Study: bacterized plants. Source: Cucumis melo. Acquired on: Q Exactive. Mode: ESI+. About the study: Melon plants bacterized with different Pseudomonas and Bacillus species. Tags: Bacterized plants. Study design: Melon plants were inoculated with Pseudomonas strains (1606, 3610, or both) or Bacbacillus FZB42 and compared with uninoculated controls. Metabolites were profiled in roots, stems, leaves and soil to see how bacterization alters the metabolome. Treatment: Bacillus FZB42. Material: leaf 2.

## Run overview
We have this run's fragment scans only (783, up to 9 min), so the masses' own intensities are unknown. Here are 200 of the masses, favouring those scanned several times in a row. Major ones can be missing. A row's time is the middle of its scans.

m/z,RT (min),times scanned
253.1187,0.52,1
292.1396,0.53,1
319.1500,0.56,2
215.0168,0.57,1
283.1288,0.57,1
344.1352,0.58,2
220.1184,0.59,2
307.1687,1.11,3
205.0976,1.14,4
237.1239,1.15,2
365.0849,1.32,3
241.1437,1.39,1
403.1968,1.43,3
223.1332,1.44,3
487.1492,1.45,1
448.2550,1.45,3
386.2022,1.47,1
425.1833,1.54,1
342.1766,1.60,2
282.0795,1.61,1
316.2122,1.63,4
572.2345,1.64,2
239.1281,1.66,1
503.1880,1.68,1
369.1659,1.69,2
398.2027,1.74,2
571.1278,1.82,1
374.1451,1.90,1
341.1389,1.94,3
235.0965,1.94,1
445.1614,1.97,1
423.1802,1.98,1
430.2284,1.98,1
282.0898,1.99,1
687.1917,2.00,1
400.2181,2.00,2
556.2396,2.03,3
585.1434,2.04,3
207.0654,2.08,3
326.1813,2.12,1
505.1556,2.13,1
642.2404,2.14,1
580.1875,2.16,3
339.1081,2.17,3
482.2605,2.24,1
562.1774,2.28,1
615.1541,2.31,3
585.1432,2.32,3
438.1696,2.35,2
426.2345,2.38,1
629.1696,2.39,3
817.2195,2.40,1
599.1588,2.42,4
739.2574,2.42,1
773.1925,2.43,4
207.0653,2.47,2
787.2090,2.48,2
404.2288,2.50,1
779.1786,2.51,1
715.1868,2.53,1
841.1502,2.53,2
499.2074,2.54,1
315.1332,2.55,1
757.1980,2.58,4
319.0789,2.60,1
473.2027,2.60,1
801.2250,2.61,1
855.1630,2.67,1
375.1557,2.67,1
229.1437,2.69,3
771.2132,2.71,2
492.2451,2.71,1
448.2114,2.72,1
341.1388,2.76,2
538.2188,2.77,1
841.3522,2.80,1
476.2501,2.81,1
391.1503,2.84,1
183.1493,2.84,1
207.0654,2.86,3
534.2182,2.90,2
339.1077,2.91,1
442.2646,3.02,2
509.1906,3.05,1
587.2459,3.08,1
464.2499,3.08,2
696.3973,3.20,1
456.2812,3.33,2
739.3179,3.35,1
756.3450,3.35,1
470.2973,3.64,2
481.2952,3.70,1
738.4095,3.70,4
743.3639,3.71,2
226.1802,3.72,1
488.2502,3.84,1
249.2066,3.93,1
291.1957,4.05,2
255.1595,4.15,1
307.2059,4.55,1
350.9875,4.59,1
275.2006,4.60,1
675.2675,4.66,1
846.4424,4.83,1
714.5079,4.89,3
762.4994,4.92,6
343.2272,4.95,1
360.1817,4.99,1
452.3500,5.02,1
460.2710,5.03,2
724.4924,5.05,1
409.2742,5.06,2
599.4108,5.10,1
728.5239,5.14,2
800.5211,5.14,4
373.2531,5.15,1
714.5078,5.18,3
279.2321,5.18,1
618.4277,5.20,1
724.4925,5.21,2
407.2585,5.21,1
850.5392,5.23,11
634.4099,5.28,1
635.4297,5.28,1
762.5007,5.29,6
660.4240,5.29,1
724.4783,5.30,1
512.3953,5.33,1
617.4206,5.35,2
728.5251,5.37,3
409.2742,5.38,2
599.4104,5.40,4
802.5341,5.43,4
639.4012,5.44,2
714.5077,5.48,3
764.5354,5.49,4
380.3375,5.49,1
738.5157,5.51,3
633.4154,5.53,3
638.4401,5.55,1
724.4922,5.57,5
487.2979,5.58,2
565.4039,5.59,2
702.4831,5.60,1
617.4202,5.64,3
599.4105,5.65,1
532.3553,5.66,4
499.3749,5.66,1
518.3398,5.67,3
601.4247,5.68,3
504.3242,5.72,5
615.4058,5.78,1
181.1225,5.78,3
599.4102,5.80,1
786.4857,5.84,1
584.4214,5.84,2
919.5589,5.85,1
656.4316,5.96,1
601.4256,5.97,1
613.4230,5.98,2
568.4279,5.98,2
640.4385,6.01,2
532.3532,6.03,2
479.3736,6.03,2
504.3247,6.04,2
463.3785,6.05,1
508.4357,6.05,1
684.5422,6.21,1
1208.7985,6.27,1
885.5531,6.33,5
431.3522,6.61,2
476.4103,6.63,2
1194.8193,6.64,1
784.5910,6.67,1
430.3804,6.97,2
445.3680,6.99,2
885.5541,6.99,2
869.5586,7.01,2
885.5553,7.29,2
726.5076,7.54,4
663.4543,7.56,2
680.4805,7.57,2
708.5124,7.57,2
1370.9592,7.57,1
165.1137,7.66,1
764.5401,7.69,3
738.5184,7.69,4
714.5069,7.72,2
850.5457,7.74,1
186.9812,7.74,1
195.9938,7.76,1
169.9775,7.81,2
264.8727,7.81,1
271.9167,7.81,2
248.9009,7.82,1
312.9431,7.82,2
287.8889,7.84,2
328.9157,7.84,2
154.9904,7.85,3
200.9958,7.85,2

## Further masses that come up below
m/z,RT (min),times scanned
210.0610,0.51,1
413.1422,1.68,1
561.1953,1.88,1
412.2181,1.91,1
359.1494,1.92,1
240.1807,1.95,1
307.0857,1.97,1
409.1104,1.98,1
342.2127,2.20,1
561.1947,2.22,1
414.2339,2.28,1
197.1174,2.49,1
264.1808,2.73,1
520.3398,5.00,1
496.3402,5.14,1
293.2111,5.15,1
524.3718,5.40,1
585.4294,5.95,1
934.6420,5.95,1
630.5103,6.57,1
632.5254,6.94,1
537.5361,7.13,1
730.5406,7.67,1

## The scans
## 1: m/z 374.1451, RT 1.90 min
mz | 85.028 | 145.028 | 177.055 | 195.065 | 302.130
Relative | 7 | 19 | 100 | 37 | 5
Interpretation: [M+NH4]+ of C16H20O9; a weak lead is COc1cc(C=CC(=O)O)ccc1OC1OC(CO)C(O)C(O)C1O or something close to it. Likely class: Organooxygen compounds.
Fragment ions:
- 85.028 = C4H5O2+
- 145.028 = C9H5O2+
- 177.055 = C10H9O3+ (loss of C6H15NO6)
- 195.065 = C10H11O4+ (loss of C6H13NO5)

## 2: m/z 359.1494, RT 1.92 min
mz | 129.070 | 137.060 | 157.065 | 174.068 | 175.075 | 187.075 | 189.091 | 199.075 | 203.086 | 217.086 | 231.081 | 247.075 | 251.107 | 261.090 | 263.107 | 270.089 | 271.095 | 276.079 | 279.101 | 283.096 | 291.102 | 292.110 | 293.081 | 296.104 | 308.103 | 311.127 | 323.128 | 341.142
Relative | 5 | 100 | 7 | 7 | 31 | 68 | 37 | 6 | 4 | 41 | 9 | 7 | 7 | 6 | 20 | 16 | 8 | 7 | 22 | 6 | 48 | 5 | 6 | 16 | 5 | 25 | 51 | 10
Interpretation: [M+H]+, C20H22O6, COc1cc(C2OCC3C(c4ccc(O)c(OC)c4)OCC23)ccc1O, pinoresinol [level 2] Regioisomers cannot be ruled out by MS2. Belongs to Furanoid lignans.
Fragment ions:
- 129.070 = C10H9+
- 137.060 = C8H9O2+
- 157.065 = C11H9O+
- 175.075 = C11H11O2+ (loss of C9H12O4)
- 187.075 = C12H11O2+ (loss of C8H12O4)
- 189.091 = C12H13O2+ (loss of C8H10O4)
- 199.075 = C13H11O2+ (loss of C7H12O4)
- 217.086 = C13H13O3+ (loss of C7H10O3)
- 231.081 = C17H11O+
- 247.075 = C17H11O2+
- 251.107 = C17H15O2+ (loss of C3H8O4)
- 263.107 = C18H15O2+
- 270.089 = C16H14O4+•
- 279.101 = C18H15O3+
- 283.096 = C17H15O4+ (loss of C3H8O2)
- 291.102 = C19H15O3+
- 293.081 = C18H13O4+
- 296.104 = C18H16O4+•
- 311.127 = C19H19O4+ (loss of CH4O2)
- 323.128 = C20H19O4+ (loss of 2 H2O)

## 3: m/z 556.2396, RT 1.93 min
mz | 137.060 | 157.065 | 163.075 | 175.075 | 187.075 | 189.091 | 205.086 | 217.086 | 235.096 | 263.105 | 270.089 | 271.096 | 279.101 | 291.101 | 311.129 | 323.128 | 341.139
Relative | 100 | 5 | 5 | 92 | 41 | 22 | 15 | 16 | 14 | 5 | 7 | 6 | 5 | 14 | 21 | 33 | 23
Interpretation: [M+NH4]+ of C26H34O12; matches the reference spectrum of COc1cc(C(O)C2COC(c3ccc(OC4OC(CO)C(O)C(O)C4O)c(OC)c3)C2CO)ccc1O. Isomers are not excluded. Compound class: Lignans, neolignans and related compounds / Lignan glycosides.
Fragment ions:
- 137.060 = C8H9O2+
- 157.065 = C11H9O+
- 163.075 = C10H11O2+
- 175.075 = C11H11O2+
- 187.075 = C12H11O2+
- 189.091 = C12H13O2+
- 205.086 = C12H13O3+
- 217.086 = C13H13O3+
- 271.096 = C16H15O4+
- 279.101 = C18H15O3+
- 291.101 = C19H15O3+

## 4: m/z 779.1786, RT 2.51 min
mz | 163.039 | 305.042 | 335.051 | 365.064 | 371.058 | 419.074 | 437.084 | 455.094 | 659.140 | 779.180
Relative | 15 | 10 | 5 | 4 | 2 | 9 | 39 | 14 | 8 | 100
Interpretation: [M+Na]+ of C36H36O18; a weak lead is Isovitexin 7-O-(6'''-caffeoyl)-glucopyranoside, O=C(C=Cc1ccc(O)c(O)c1)OCC1OC(Oc2cc3oc(-c4ccc(O)cc4)cc(=O)c3c(O)c2C2OC(CO)C(O)C(O)C2O)C(O)C(O)C1O or something close to it. Likely class: Flavonoids.
Fragment ions:
- 163.039 = C9H7O3+
- 305.042 = C16H10NaO5+
- 365.064 = C18H14NaO7+
- 371.058 = C13H16NaO11+
- 419.074 = C21H16NaO8+
- 437.084 = C21H18NaO9+
- 455.094 = C21H20NaO10+
- 659.140 = C34H27O14+
- 779.180 = C36H36NaO18+ precursor
Ranked candidates for C36H36O18 [M+Na]+:
- Isovitexin 7-O-(6'''-caffeoyl)-glucopyranoside, O=C(C=Cc1ccc(O)c(O)c1)OCC1OC(Oc2cc3oc(-c4ccc(O)cc4)cc(=O)c3c(O)c2C2OC(CO)C(O)C(O)C2O)C(O)C(O)C1O, p=0.13
- O=C(C=Cc1ccc(O)c(O)c1)OCC1OC(OC2C(c3c(O)cc4oc(-c5ccc(O)cc5)cc(=O)c4c3O)OC(CO)C(O)C2O)C(O)C(O)C1O, p=0.06
- none of these, p=0.81

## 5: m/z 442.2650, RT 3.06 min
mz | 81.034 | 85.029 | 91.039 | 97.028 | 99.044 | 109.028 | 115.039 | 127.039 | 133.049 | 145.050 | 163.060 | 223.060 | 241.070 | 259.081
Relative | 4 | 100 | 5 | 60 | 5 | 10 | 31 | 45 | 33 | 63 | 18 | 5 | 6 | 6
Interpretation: [M+NH4]+, C19H36O10, OC1C(O)C(COC2OCC(O)C(O)C2O)OC(OCCCCCCCC)C1O, 2-octoxy-6-[[(2S,3R,4S,5R)-3,4,5-trihydroxyoxan-2-yl]oxymethyl]oxane-3,4,5-triol [level 2] A positional isomer or stereoisomer could give the same spectrum. (Lipids and lipid-like molecules / Fatty Acyls).
Fragment ions:
- 85.029 = C4H5O2+
- 91.039 = C3H7O3+
- 97.028 = C5H5O2+
- 99.044 = C5H7O2+
- 109.028 = C6H5O2+
- 115.039 = C5H7O3+
- 127.039 = C6H7O3+
- 133.049 = C5H9O4+
- 145.050 = C6H9O4+
- 163.060 = C6H11O5+
- 223.060 = C11H11O5+
- 241.070 = C11H13O6+

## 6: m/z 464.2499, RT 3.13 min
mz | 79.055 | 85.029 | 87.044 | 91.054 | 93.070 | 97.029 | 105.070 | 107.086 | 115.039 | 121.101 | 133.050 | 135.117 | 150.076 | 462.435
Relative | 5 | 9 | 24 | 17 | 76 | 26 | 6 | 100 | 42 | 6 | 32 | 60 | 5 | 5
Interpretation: Level 3: C21H34O10 | [M+NH4]+ | CC1(C)C2CC=C(COC3OC(COC4OCC(O)(CO)C4O)C(O)C(O)C3O)C1C2 or isomer. Class: Lipids and lipid-like molecules / Prenol lipids.
Fragment ions:
- 79.055 = C6H7+
- 85.029 = C4H5O2+
- 87.044 = C4H7O2+
- 91.054 = C7H7+
- 93.070 = C7H9+
- 97.029 = C5H5O2+
- 105.070 = C8H9+
- 107.086 = C8H11+
- 115.039 = C5H7O3+
- 133.050 = C5H9O4+
- 135.117 = C10H15+
- 150.076 = C5H12NO4+

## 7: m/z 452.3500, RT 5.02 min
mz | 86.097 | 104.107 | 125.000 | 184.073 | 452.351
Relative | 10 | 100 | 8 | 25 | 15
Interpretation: [M+H]+ of C23H50NO5P; a weak lead is 8-decoxyoctyl 2-(trimethylazaniumyl)ethyl phosphate, CCCCCCCCCCOCCCCCCCCOP(=O)([O-])OCC[N+](C)(C)C or something close to it.
Fragment ions:
- 86.097 = C5H12N+
- 104.107 = C5H14NO+
- 125.000 = C2H6O4P+
- 184.073 = C5H15NO4P+
- 452.351 = C23H51NO5P+ precursor

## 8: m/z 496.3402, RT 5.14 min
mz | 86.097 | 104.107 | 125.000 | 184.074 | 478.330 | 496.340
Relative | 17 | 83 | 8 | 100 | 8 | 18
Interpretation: LPC 16:0, C24H50NO7P, [M+H]+; lysophosphatidylcholine by its class-specific fragments.
Fragment ions:
- 86.097 = C5H12N+
- 104.107 = C5H14NO+
- 125.000 = C2H6O4P+
- 184.074 = C5H15NO4P+
- 478.330 = C24H49NO6P+ (loss of H2O)
- 496.340 = C24H51NO7P+ precursor

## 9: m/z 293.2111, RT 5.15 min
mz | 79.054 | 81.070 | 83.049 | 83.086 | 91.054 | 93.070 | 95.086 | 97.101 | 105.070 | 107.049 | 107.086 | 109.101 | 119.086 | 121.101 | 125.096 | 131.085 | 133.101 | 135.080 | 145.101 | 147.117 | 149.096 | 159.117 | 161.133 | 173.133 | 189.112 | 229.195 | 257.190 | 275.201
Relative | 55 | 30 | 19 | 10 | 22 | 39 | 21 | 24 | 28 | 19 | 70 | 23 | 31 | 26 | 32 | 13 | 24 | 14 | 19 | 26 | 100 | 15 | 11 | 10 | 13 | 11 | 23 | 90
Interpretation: Tentatively the lipid FA 18:4;O (C18H28O3, [M+H]+).
Fragment ions:
- 79.054 = C6H7+
- 81.070 = C6H9+
- 83.049 = C5H7O+
- 83.086 = C6H11+
- 91.054 = C7H7+
- 93.070 = C7H9+
- 95.086 = C7H11+ (loss of C11H18O3)
- 97.101 = C7H13+ (loss of C11H16O3)
- 105.070 = C8H9+ (loss of C10H20O3)
- 107.049 = C7H7O+ (loss of C11H22O2)
- 107.086 = C8H11+ (loss of C10H18O3)
- 109.101 = C8H13+ (loss of C10H16O3)
- 119.086 = C9H11+ (loss of C9H18O3)
- 121.101 = C9H13+ (loss of C9H16O3)
- 125.096 = C8H13O+ (loss of C10H16O2)
- 131.085 = C10H11+ (loss of C8H18O3)
- 133.101 = C10H13+ (loss of C8H16O3)
- 135.080 = C9H11O+ (loss of C9H18O2)
- 145.101 = C11H13+ (loss of C7H16O3)
- 147.117 = C11H15+ (loss of C7H14O3)
- 149.096 = C10H13O+ (loss of C8H16O2)
- 159.117 = C12H15+ (loss of C6H14O3)
- 161.133 = C12H17+ (loss of C6H12O3)
- 173.133 = C13H17+ (loss of C5H12O3)
- 229.195 = C17H25+ (loss of CH2O2 + H2O)
- 257.190 = C18H25O+ (loss of 2 H2O)
- 275.201 = C18H27O2+ (loss of H2O)

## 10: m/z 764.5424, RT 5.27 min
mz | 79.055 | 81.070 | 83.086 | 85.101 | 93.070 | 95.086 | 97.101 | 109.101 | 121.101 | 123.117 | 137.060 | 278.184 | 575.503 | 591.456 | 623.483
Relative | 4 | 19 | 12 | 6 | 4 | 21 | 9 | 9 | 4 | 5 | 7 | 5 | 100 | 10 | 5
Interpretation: [M+NH4]+ of PG 34:2, C40H75O10P (rule-based lipid annotation).
Fragment ions:
- 79.055 = C6H7+
- 81.070 = C6H9+
- 83.086 = C6H11+
- 85.101 = C6H13+
- 93.070 = C7H9+
- 95.086 = C7H11+
- 97.101 = C7H13+
- 109.101 = C8H13+
- 121.101 = C9H13+
- 123.117 = C9H15+
- 137.060 = C8H9O2+
- 575.503 = C37H67O4+

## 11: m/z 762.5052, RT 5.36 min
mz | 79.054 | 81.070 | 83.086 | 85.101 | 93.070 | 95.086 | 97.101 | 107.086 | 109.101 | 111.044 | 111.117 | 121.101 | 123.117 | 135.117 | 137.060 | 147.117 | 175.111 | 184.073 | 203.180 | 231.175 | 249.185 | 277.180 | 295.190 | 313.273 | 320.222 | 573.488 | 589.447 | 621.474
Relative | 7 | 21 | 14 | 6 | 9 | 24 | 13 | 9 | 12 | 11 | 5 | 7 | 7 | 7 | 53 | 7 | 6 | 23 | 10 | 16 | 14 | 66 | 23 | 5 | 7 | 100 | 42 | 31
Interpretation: Probably PE 36:4, C41H74NO8P, as [M+Na]+. Another ion of the same compound would help confirm this.
Fragment ions:
- 79.054 = C6H7+
- 81.070 = C6H9+
- 83.086 = C6H11+
- 85.101 = C6H13+
- 93.070 = C7H9+
- 95.086 = C7H11+
- 97.101 = C7H13+
- 107.086 = C8H11+
- 109.101 = C8H13+
- 111.044 = C6H7O2+
- 111.117 = C8H15+
- 121.101 = C9H13+
- 123.117 = C9H15+
- 135.117 = C10H15+
- 137.060 = C8H9O2+
- 147.117 = C11H15+
- 175.111 = C12H15O+
- 203.180 = C15H23+
- 231.175 = C16H23O+
- 249.185 = C16H25O2+
- 277.180 = C17H25O3+
- 295.190 = C17H27O4+
- 313.273 = C19H37O3+
- 320.222 = C19H30NO3+

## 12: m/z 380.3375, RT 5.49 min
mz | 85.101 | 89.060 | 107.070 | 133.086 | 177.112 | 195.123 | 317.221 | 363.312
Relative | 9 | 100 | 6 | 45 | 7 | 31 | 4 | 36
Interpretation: Likely 3,6,9,12-Tetraoxatetracosan-1-ol, CCCCCCCCCCCCOCCOCCOCCOCCO or a close isomer (C20H42O5, [M+NH4]+). Likely class: Organooxygen compounds.
Fragment ions:
- 85.101 = C6H13+
- 107.070 = C4H11O3+
- 195.123 = C8H19O5+ (loss of C12H27N)
- 363.312 = C20H43O5+ (loss of NH3)

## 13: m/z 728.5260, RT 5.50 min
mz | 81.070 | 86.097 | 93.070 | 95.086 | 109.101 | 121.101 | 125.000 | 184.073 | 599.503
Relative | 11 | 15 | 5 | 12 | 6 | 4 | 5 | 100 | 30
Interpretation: Level 3: PC 32:3 | C40H74NO8P | [M+H]+.
Fragment ions:
- 81.070 = C6H9+
- 86.097 = C5H12N+
- 93.070 = C7H9+
- 95.086 = C7H11+
- 109.101 = C8H13+
- 121.101 = C9H13+
- 125.000 = C2H6O4P+
- 184.073 = C5H15NO4P+
- 599.503 = C39H67O4+

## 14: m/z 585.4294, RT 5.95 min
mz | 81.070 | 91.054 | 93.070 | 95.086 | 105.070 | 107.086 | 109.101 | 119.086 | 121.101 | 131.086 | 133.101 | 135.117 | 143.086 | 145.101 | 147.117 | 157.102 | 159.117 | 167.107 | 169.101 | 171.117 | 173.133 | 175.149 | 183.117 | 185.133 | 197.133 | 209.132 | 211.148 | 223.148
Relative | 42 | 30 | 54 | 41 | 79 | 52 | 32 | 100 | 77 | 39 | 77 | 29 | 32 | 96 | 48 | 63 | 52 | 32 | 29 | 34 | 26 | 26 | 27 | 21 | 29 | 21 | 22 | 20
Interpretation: [M+H]+ of C40H56O3. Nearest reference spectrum Antheraxanthin, CC(C=CC=C(C)C=CC1=C(C)CC(O)CC1(C)C)=CC=CC=C(C)C=CC=C(C)C=CC12OC1(C)CC(O)CC2(C)C; the fit is partial, so an isomer is as likely. Compound class: Prenol lipids.
Fragment ions:
- 93.070 = C7H9+
- 95.086 = C7H11+
- 105.070 = C8H9+
- 107.086 = C8H11+
- 109.101 = C8H13+
- 119.086 = C9H11+
- 121.101 = C9H13+
- 131.086 = C10H11+
- 133.101 = C10H13+
- 135.117 = C10H15+
- 143.086 = C11H11+
- 145.101 = C11H13+
- 147.117 = C11H15+
- 157.102 = C12H13+
- 159.117 = C12H15+
- 169.101 = C13H13+
- 171.117 = C13H15+
- 173.133 = C13H17+
- 175.149 = C13H19+
- 183.117 = C14H15+
- 185.133 = C14H17+
- 197.133 = C15H17+
- 209.132 = C16H17+
- 211.148 = C16H19+
- 223.148 = C17H19+

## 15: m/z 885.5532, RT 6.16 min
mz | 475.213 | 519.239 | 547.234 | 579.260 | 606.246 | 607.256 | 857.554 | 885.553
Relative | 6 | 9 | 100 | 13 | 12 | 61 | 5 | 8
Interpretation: [M+H]+ of C55H72N4O6; a weak lead is Pheophytin-b, C=Cc1c(C)c2cc3nc(c4c5[nH]c(cc6nc(cc1[nH]2)C(C=O)=C6CC)c(C)c5C(=O)C4C(=O)OC)C(CCC(=O)OCC=C(C)CCCC(C)CCCC(C)CCCC(C)C)C3C or something close to it. Likely class: Tetrapyrroles and derivatives.
Fragment ions:
- 519.239 = C32H31N4O3+
- 547.234 = C33H31N4O4+
- 579.260 = C34H35N4O5+
- 606.246 = C35H34N4O6+•
- 607.256 = C35H35N4O6+
- 885.553 = C55H73N4O6+ precursor

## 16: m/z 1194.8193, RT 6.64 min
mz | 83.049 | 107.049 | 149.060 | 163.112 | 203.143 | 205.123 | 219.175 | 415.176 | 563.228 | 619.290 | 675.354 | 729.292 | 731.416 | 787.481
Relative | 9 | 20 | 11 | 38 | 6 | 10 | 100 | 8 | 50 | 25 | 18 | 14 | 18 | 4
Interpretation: Likely Antioxidant 1010, CC(C)(C)c1cc(CCC(=O)OCC(COC(=O)CCc2cc(C(C)(C)C)c(O)c(C(C)(C)C)c2)(COC(=O)CCc2cc(C(C)(C)C)c(O)c(C(C)(C)C)c2)COC(=O)CCc2cc(C(C)(C)C)c(O)c(C(C)(C)C)c2)cc(C(C)(C)C)c1O (C73H108O12, [M+NH4]+).
Fragment ions:
- 83.049 = C5H7O+
- 107.049 = C7H7O+ hydroxybenzyl
- 149.060 = C9H9O2+
- 163.112 = C11H15O+
- 203.143 = C14H19O+
- 205.123 = C13H17O2+
- 219.175 = C15H23O+
- 415.176 = C23H27O7+
- 675.354 = C40H51O9+
- 729.292 = C41H45O12+
- 731.416 = C44H59O9+
Ranked candidates for C73H108O12 [M+NH4]+:
- Antioxidant 1010, CC(C)(C)c1cc(CCC(=O)OCC(COC(=O)CCc2cc(C(C)(C)C)c(O)c(C(C)(C)C)c2)(COC(=O)CCc2cc(C(C)(C)C)c(O)c(C(C)(C)C)c2)COC(=O)CCc2cc(C(C)(C)C)c(O)c(C(C)(C)C)c2)cc(C(C)(C)C)c1O, p=0.85
- none of these, p=0.15

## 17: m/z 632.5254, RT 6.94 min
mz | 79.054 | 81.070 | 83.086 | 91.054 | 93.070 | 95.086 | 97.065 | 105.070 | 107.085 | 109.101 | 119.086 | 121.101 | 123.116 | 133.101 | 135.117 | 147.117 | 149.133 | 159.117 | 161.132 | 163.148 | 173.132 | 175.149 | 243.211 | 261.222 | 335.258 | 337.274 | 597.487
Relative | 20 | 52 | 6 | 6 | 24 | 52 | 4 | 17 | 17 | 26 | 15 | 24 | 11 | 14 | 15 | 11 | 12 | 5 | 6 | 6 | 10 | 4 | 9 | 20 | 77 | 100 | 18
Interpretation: The fragments point to diacylglycerol: DG 18:2_18:3, C39H66O5, [M+NH4]+.
Fragment ions:
- 79.054 = C6H7+
- 81.070 = C6H9+
- 83.086 = C6H11+
- 91.054 = C7H7+
- 93.070 = C7H9+
- 95.086 = C7H11+
- 97.065 = C6H9O+
- 105.070 = C8H9+
- 107.085 = C8H11+
- 109.101 = C8H13+
- 119.086 = C9H11+
- 121.101 = C9H13+
- 123.116 = C9H15+
- 133.101 = C10H13+
- 135.117 = C10H15+
- 147.117 = C11H15+
- 149.133 = C11H17+
- 159.117 = C12H15+
- 161.132 = C12H17+
- 163.148 = C12H19+
- 173.132 = C13H17+
- 175.149 = C13H19+
- 243.211 = C18H27+
- 261.222 = C18H29O+
- 335.258 = C21H35O3+
- 337.274 = C21H37O3+
- 597.487 = C39H65O4+ (loss of H2O + NH3)

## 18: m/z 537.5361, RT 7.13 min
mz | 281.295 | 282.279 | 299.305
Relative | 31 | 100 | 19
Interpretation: Likely N-[2-(hexadecanoylamino)ethyl]hexadecanamide, CCCCCCCCCCCCCCCC(=O)NCCNC(=O)CCCCCCCCCCCCCCC or a close isomer (C34H68N2O2, [M+H]+). Likely class: Fatty Acyls.
Fragment ions:
- 281.295 = C18H37N2+
- 282.279 = C18H36NO+
- 299.305 = C18H39N2O+

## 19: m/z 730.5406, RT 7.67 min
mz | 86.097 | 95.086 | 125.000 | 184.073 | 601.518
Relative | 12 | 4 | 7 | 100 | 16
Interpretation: phosphatidylcholine; PC 32:2; C40H76NO8P; [M+H]+.
Fragment ions:
- 86.097 = C5H12N+
- 95.086 = C7H11+
- 125.000 = C2H6O4P+
- 184.073 = C5H15NO4P+
- 601.518 = C39H69O4+

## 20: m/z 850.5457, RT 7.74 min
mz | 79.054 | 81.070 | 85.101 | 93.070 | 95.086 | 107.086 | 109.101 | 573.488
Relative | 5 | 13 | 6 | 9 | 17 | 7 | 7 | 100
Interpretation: Lipid: PI 34:3 (C43H77O13P, [M+NH4]+).
Fragment ions:
- 79.054 = C6H7+
- 81.070 = C6H9+
- 85.101 = C6H13+
- 93.070 = C7H9+
- 95.086 = C7H11+
- 107.086 = C8H11+
- 109.101 = C8H13+
- 573.488 = C37H65O4+

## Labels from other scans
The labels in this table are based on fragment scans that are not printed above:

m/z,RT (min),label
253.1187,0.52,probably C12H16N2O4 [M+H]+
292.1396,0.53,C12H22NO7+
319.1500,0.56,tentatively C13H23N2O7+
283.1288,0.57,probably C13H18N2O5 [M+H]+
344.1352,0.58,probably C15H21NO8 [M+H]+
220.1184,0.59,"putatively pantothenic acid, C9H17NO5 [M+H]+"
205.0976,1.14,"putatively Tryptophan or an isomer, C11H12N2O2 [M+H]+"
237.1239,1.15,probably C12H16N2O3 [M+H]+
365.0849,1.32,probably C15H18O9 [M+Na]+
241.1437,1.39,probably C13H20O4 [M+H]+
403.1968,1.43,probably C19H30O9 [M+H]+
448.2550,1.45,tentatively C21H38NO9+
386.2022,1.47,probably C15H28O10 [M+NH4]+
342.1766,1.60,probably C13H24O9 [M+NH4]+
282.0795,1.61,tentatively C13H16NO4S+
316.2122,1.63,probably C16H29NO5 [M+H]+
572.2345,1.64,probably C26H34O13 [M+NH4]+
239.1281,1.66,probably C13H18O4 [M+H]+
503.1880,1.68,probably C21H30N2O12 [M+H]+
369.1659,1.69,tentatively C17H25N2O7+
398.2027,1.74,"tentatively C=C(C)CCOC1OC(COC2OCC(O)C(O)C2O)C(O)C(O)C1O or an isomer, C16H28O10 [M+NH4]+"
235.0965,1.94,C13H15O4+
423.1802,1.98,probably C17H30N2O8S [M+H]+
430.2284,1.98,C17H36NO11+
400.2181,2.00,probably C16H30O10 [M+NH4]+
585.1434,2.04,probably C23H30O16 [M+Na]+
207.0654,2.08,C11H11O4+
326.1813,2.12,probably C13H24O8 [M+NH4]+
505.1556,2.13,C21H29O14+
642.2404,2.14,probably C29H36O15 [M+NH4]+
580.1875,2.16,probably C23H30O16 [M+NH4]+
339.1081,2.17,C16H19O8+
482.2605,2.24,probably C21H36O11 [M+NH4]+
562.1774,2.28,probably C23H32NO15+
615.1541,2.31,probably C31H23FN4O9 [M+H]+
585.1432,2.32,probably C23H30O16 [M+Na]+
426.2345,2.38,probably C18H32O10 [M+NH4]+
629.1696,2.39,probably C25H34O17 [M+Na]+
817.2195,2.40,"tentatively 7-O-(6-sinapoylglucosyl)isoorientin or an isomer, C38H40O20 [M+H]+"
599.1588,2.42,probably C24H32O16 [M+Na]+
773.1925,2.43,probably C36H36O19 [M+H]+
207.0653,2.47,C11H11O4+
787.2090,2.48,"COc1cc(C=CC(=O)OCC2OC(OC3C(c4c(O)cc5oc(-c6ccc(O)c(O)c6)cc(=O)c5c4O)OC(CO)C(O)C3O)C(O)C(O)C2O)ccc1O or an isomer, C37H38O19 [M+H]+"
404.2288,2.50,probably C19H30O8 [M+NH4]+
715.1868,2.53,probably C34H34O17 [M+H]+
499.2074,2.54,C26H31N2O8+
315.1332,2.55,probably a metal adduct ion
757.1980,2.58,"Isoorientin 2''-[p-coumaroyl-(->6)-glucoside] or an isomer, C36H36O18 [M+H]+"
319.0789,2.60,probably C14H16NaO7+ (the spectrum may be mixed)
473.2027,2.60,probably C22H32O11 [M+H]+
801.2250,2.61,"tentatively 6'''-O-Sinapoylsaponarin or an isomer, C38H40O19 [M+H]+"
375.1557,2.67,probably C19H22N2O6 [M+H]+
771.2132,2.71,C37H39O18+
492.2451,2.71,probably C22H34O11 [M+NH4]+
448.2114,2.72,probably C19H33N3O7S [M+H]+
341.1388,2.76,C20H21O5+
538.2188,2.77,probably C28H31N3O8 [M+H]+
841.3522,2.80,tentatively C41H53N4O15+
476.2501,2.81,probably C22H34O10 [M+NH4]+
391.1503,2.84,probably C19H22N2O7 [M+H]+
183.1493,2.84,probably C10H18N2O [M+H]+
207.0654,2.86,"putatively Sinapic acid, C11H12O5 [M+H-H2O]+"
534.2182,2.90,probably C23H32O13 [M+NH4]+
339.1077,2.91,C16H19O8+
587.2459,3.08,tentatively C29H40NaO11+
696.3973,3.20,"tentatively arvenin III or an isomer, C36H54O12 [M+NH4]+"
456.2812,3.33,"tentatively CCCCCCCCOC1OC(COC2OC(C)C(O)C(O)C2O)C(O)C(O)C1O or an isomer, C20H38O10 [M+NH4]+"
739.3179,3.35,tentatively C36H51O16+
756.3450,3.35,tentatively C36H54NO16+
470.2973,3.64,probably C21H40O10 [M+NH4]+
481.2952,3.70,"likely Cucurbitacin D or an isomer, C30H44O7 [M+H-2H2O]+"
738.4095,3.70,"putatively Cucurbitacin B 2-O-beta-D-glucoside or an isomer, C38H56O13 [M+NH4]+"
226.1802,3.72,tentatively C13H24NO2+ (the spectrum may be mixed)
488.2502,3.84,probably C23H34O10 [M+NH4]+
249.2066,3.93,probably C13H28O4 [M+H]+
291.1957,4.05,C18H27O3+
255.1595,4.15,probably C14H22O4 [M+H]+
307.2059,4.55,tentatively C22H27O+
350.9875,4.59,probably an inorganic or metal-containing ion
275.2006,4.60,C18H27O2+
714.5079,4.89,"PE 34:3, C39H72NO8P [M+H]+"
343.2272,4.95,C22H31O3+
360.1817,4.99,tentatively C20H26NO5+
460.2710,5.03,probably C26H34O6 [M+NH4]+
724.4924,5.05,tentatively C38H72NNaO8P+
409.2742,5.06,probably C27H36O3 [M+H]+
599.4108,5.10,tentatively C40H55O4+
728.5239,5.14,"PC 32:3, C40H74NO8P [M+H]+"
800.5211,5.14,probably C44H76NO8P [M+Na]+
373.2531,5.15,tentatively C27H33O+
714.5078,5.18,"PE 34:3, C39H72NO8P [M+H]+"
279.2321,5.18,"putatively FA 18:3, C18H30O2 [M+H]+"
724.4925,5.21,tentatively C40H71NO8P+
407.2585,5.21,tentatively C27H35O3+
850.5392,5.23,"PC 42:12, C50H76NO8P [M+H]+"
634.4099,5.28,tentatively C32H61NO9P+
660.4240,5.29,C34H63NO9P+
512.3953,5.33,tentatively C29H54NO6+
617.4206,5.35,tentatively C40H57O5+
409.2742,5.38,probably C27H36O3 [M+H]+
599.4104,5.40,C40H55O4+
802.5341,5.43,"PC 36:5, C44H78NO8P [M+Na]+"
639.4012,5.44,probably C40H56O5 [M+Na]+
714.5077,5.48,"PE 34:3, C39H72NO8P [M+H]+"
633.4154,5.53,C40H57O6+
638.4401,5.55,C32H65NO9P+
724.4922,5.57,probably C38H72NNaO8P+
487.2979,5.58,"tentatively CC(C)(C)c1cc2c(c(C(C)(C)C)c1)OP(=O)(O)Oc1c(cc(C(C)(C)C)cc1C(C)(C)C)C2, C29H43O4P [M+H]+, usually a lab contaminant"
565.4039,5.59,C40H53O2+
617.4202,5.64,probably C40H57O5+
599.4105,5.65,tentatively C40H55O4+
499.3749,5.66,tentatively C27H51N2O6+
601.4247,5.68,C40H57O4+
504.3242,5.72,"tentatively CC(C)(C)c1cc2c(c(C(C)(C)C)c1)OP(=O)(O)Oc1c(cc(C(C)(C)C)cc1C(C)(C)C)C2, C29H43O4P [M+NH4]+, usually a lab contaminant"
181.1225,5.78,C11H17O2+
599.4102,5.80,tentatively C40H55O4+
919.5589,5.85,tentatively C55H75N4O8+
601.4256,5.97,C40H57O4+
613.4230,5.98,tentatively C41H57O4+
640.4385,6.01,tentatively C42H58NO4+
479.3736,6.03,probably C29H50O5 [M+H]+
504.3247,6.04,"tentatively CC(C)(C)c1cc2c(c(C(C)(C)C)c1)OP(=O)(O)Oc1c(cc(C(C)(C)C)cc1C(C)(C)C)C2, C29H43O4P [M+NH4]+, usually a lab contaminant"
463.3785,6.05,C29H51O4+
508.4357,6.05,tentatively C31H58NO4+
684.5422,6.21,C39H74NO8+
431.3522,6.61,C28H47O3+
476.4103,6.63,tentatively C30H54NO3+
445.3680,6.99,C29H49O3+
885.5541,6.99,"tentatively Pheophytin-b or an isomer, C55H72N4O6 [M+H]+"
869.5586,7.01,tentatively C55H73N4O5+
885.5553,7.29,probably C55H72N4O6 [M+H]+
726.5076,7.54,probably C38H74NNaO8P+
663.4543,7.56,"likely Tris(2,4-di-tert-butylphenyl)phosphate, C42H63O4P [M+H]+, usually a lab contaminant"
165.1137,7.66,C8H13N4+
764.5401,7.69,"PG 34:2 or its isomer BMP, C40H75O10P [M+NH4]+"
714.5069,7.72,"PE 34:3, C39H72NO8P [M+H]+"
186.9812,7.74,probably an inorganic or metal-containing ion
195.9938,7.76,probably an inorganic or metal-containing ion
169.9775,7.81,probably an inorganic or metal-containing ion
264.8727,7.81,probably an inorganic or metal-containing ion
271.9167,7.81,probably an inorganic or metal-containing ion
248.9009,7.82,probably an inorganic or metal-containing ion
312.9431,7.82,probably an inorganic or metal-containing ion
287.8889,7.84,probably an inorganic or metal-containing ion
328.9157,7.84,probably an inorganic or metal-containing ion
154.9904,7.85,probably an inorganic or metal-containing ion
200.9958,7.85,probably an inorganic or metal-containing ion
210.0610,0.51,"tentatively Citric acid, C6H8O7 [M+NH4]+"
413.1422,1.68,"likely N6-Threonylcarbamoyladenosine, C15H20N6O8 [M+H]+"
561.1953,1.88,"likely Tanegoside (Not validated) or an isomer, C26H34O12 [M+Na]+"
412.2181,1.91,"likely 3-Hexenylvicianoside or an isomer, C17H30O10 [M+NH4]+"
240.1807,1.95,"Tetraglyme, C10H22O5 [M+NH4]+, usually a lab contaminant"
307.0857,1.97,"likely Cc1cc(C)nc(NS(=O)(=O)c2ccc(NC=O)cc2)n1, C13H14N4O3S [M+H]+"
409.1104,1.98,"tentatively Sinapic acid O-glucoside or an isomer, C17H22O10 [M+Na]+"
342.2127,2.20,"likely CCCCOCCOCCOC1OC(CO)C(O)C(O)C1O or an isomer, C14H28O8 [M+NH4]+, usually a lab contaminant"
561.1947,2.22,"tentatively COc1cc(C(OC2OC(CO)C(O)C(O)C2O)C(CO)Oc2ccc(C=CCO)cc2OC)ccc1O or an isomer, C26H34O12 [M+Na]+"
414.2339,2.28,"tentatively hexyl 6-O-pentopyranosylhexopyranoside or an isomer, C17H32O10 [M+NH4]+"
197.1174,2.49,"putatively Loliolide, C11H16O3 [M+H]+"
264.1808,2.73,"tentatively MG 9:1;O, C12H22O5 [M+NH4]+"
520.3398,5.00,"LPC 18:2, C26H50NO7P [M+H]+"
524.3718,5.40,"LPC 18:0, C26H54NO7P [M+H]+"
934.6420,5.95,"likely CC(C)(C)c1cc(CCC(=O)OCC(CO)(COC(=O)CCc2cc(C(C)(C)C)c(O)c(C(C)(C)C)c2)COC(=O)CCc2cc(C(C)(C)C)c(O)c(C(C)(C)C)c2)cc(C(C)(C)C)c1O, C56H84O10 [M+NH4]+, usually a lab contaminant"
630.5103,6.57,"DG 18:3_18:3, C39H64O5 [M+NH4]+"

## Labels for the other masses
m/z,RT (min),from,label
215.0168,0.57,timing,probably [M+Na]+ of the molecule that gives 210.0610 (tentatively Citric acid)
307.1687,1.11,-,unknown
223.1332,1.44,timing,probably [M+H-H2O]+ of the molecule that gives 241.1437 (C13H20O4)
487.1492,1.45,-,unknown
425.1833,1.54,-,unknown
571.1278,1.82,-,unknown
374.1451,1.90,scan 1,"tentatively COc1cc(C=CC(=O)O)ccc1OC1OC(CO)C(O)C(O)C1O or an isomer, C16H20O9 [M+NH4]+"
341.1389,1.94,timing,probably [M+H-H2O]+ of the molecule that gives 359.1494 (putatively pinoresinol)
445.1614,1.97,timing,probably [M+Na]+ of the molecule that gives 423.1802 (C17H30N2O8S)
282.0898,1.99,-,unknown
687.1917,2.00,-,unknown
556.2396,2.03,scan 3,"putatively COc1cc(C(O)C2COC(c3ccc(OC4OC(CO)C(O)C(O)C4O)c(OC)c3)C2CO)ccc1O or an isomer, C26H34O12 [M+NH4]+"
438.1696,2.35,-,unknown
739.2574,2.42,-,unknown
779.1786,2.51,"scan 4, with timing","tentatively Isovitexin 7-O-(6'''-caffeoyl)-glucopyranoside or an isomer, C36H36O18 [M+Na]+, though it may just be [M+Na]+ of the molecule that gives 757.1980 (C36H36O18)"
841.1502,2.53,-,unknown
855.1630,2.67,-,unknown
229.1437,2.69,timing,probably [M+H-H2O]+ of the molecule that gives 264.1808 (tentatively MG 9:1;O)
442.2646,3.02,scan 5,"putatively 2-octoxy-6-[[(2S,3R,4S,5R)-3,4,5-trihydroxyoxan-2-yl]oxymethyl]oxane-3,4,5-triol or an isomer, C19H36O10 [M+NH4]+"
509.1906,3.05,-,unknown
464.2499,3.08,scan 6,"tentatively CC1(C)C2CC=C(COC3OC(COC4OCC(O)(CO)C4O)C(O)C(O)C3O)C1C2 or an isomer, C21H34O10 [M+NH4]+"
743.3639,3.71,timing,probably [M+Na]+ of the molecule that gives 738.4095 (putatively Cucurbitacin B 2-O-beta-D-glucoside or an isomer)
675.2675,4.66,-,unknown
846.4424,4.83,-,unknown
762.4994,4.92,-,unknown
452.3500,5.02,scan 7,"tentatively 8-decoxyoctyl 2-(trimethylazaniumyl)ethyl phosphate or an isomer, C23H50NO5P [M+H]+, usually a lab contaminant"
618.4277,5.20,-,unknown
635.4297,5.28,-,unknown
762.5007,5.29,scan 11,"likely PE 36:4, C41H74NO8P [M+Na]+"
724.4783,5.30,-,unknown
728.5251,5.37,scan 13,"PC 32:3, C40H74NO8P [M+H]+"
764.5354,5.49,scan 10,"PG 34:2 or its isomer BMP, C40H75O10P [M+NH4]+"
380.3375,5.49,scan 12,"likely 3,6,9,12-Tetraoxatetracosan-1-ol or an isomer, C20H42O5 [M+NH4]+, usually a lab contaminant"
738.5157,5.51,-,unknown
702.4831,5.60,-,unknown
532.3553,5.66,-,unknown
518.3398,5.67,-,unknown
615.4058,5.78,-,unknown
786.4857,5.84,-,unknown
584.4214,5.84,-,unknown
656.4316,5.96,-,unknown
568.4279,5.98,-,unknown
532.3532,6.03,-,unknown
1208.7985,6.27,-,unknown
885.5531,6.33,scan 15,"tentatively Pheophytin-b or an isomer, C55H72N4O6 [M+H]+"
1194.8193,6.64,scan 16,"likely Antioxidant 1010, C73H108O12 [M+NH4]+, usually a lab contaminant"
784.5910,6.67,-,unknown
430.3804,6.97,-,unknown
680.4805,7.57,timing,"probably [M+NH4]+ of the molecule that gives 663.4543 (likely Tris(2,4-di-tert-butylphenyl)phosphate), usually a lab contaminant"
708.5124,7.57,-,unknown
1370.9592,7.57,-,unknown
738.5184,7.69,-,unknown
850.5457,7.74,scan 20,"PI 34:3, C43H77O13P [M+NH4]+"
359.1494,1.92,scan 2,"putatively pinoresinol, C20H22O6 [M+H]+"
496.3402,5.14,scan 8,"LPC 16:0, C24H50NO7P [M+H]+"
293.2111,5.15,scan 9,"tentatively FA 18:4;O, C18H28O3 [M+H]+"
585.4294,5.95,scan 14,"tentatively Antheraxanthin or an isomer, C40H56O3 [M+H]+"
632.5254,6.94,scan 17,"DG 18:2_18:3, C39H66O5 [M+NH4]+"
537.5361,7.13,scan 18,"likely N-[2-(hexadecanoylamino)ethyl]hexadecanamide or an isomer, C34H68N2O2 [M+H]+, usually a lab contaminant"
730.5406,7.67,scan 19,"PC 32:2, C40H76NO8P [M+H]+"

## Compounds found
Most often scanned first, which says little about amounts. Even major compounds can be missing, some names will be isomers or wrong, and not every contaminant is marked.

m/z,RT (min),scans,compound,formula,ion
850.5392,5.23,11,PC 42:12,C50H76NO8P,[M+H]+
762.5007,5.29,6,likely PE 36:4,C41H74NO8P,[M+Na]+
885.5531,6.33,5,tentatively Pheophytin-b or an isomer,C55H72N4O6,[M+H]+
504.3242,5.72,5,"tentatively CC(C)(C)c1cc2c(c(C(C)(C)C)c1)OP(=O)(O)Oc1c(cc(C(C)(C)C)cc1C(C)(C)C)C2, usually a lab contaminant",C29H43O4P,[M+NH4]+
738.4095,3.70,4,putatively Cucurbitacin B 2-O-beta-D-glucoside or an isomer,C38H56O13,[M+NH4]+
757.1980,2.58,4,Isoorientin 2''-[p-coumaroyl-(->6)-glucoside] or an isomer,C36H36O18,[M+H]+
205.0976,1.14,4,putatively Tryptophan or an isomer,C11H12N2O2,[M+H]+
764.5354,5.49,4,PG 34:2 or its isomer BMP,C40H75O10P,[M+NH4]+
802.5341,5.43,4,PC 36:5,C44H78NO8P,[M+Na]+
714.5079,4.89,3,PE 34:3,C39H72NO8P,[M+H]+
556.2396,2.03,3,putatively COc1cc(C(O)C2COC(c3ccc(OC4OC(CO)C(O)C(O)C4O)c(OC)c3)C2CO)ccc1O or an isomer,C26H34O12,[M+NH4]+
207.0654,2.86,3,putatively Sinapic acid,C11H12O5,[M+H-H2O]+
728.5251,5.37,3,PC 32:3,C40H74NO8P,[M+H]+
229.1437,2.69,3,tentatively MG 9:1;O,C12H22O5,probably [M+H-H2O]+
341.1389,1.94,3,putatively pinoresinol,C20H22O6,probably [M+H-H2O]+
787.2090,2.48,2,COc1cc(C=CC(=O)OCC2OC(OC3C(c4c(O)cc5oc(-c6ccc(O)c(O)c6)cc(=O)c5c4O)OC(CO)C(O)C3O)C(O)C(O)C2O)ccc1O or an isomer,C37H38O19,[M+H]+
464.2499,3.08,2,tentatively CC1(C)C2CC=C(COC3OC(COC4OCC(O)(CO)C4O)C(O)C(O)C3O)C1C2 or an isomer,C21H34O10,[M+NH4]+
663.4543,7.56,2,"likely Tris(2,4-di-tert-butylphenyl)phosphate, usually a lab contaminant",C42H63O4P,[M+H]+
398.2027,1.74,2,tentatively C=C(C)CCOC1OC(COC2OCC(O)C(O)C2O)C(O)C(O)C1O or an isomer,C16H28O10,[M+NH4]+
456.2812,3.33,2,tentatively CCCCCCCCOC1OC(COC2OC(C)C(O)C(O)C2O)C(O)C(O)C1O or an isomer,C20H38O10,[M+NH4]+
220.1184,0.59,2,putatively pantothenic acid,C9H17NO5,[M+H]+
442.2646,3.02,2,"putatively 2-octoxy-6-[[(2S,3R,4S,5R)-3,4,5-trihydroxyoxan-2-yl]oxymethyl]oxane-3,4,5-triol or an isomer",C19H36O10,[M+NH4]+
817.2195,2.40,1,tentatively 7-O-(6-sinapoylglucosyl)isoorientin or an isomer,C38H40O20,[M+H]+
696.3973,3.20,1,tentatively arvenin III or an isomer,C36H54O12,[M+NH4]+
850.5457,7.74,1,PI 34:3,C43H77O13P,[M+NH4]+
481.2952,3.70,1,likely Cucurbitacin D or an isomer,C30H44O7,[M+H-2H2O]+
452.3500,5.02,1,"tentatively 8-decoxyoctyl 2-(trimethylazaniumyl)ethyl phosphate or an isomer, usually a lab contaminant",C23H50NO5P,[M+H]+
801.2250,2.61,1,tentatively 6'''-O-Sinapoylsaponarin or an isomer,C38H40O19,[M+H]+
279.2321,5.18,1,putatively FA 18:3,C18H30O2,[M+H]+
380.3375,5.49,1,"likely 3,6,9,12-Tetraoxatetracosan-1-ol or an isomer, usually a lab contaminant",C20H42O5,[M+NH4]+
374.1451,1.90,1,tentatively COc1cc(C=CC(=O)O)ccc1OC1OC(CO)C(O)C(O)C1O or an isomer,C16H20O9,[M+NH4]+
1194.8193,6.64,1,"likely Antioxidant 1010, usually a lab contaminant",C73H108O12,[M+NH4]+
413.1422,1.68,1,likely N6-Threonylcarbamoyladenosine,C15H20N6O8,[M+H]+
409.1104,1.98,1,tentatively Sinapic acid O-glucoside or an isomer,C17H22O10,[M+Na]+
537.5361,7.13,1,"likely N-[2-(hexadecanoylamino)ethyl]hexadecanamide or an isomer, usually a lab contaminant",C34H68N2O2,[M+H]+
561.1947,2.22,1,tentatively COc1cc(C(OC2OC(CO)C(O)C(O)C2O)C(CO)Oc2ccc(C=CCO)cc2OC)ccc1O or an isomer,C26H34O12,[M+Na]+
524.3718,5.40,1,LPC 18:0,C26H54NO7P,[M+H]+
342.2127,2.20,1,"likely CCCCOCCOCCOC1OC(CO)C(O)C(O)C1O or an isomer, usually a lab contaminant",C14H28O8,[M+NH4]+
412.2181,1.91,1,likely 3-Hexenylvicianoside or an isomer,C17H30O10,[M+NH4]+
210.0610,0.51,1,tentatively Citric acid,C6H8O7,[M+NH4]+
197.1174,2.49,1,putatively Loliolide,C11H16O3,[M+H]+
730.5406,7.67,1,PC 32:2,C40H76NO8P,[M+H]+
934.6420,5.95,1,"likely CC(C)(C)c1cc(CCC(=O)OCC(CO)(COC(=O)CCc2cc(C(C)(C)C)c(O)c(C(C)(C)C)c2)COC(=O)CCc2cc(C(C)(C)C)c(O)c(C(C)(C)C)c2)cc(C(C)(C)C)c1O, usually a lab contaminant",C56H84O10,[M+NH4]+
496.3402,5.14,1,LPC 16:0,C24H50NO7P,[M+H]+
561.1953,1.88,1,likely Tanegoside (Not validated) or an isomer,C26H34O12,[M+Na]+
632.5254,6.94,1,DG 18:2_18:3,C39H66O5,[M+NH4]+
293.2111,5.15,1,tentatively FA 18:4;O,C18H28O3,[M+H]+
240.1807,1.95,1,"Tetraglyme, usually a lab contaminant",C10H22O5,[M+NH4]+
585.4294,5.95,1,tentatively Antheraxanthin or an isomer,C40H56O3,[M+H]+
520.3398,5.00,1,LPC 18:2,C26H50NO7P,[M+H]+
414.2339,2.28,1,tentatively hexyl 6-O-pentopyranosylhexopyranoside or an isomer,C17H32O10,[M+NH4]+
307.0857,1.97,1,likely Cc1cc(C)nc(NS(=O)(=O)c2ccc(NC=O)cc2)n1,C13H14N4O3S,[M+H]+
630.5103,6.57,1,DG 18:3_18:3,C39H64O5,[M+NH4]+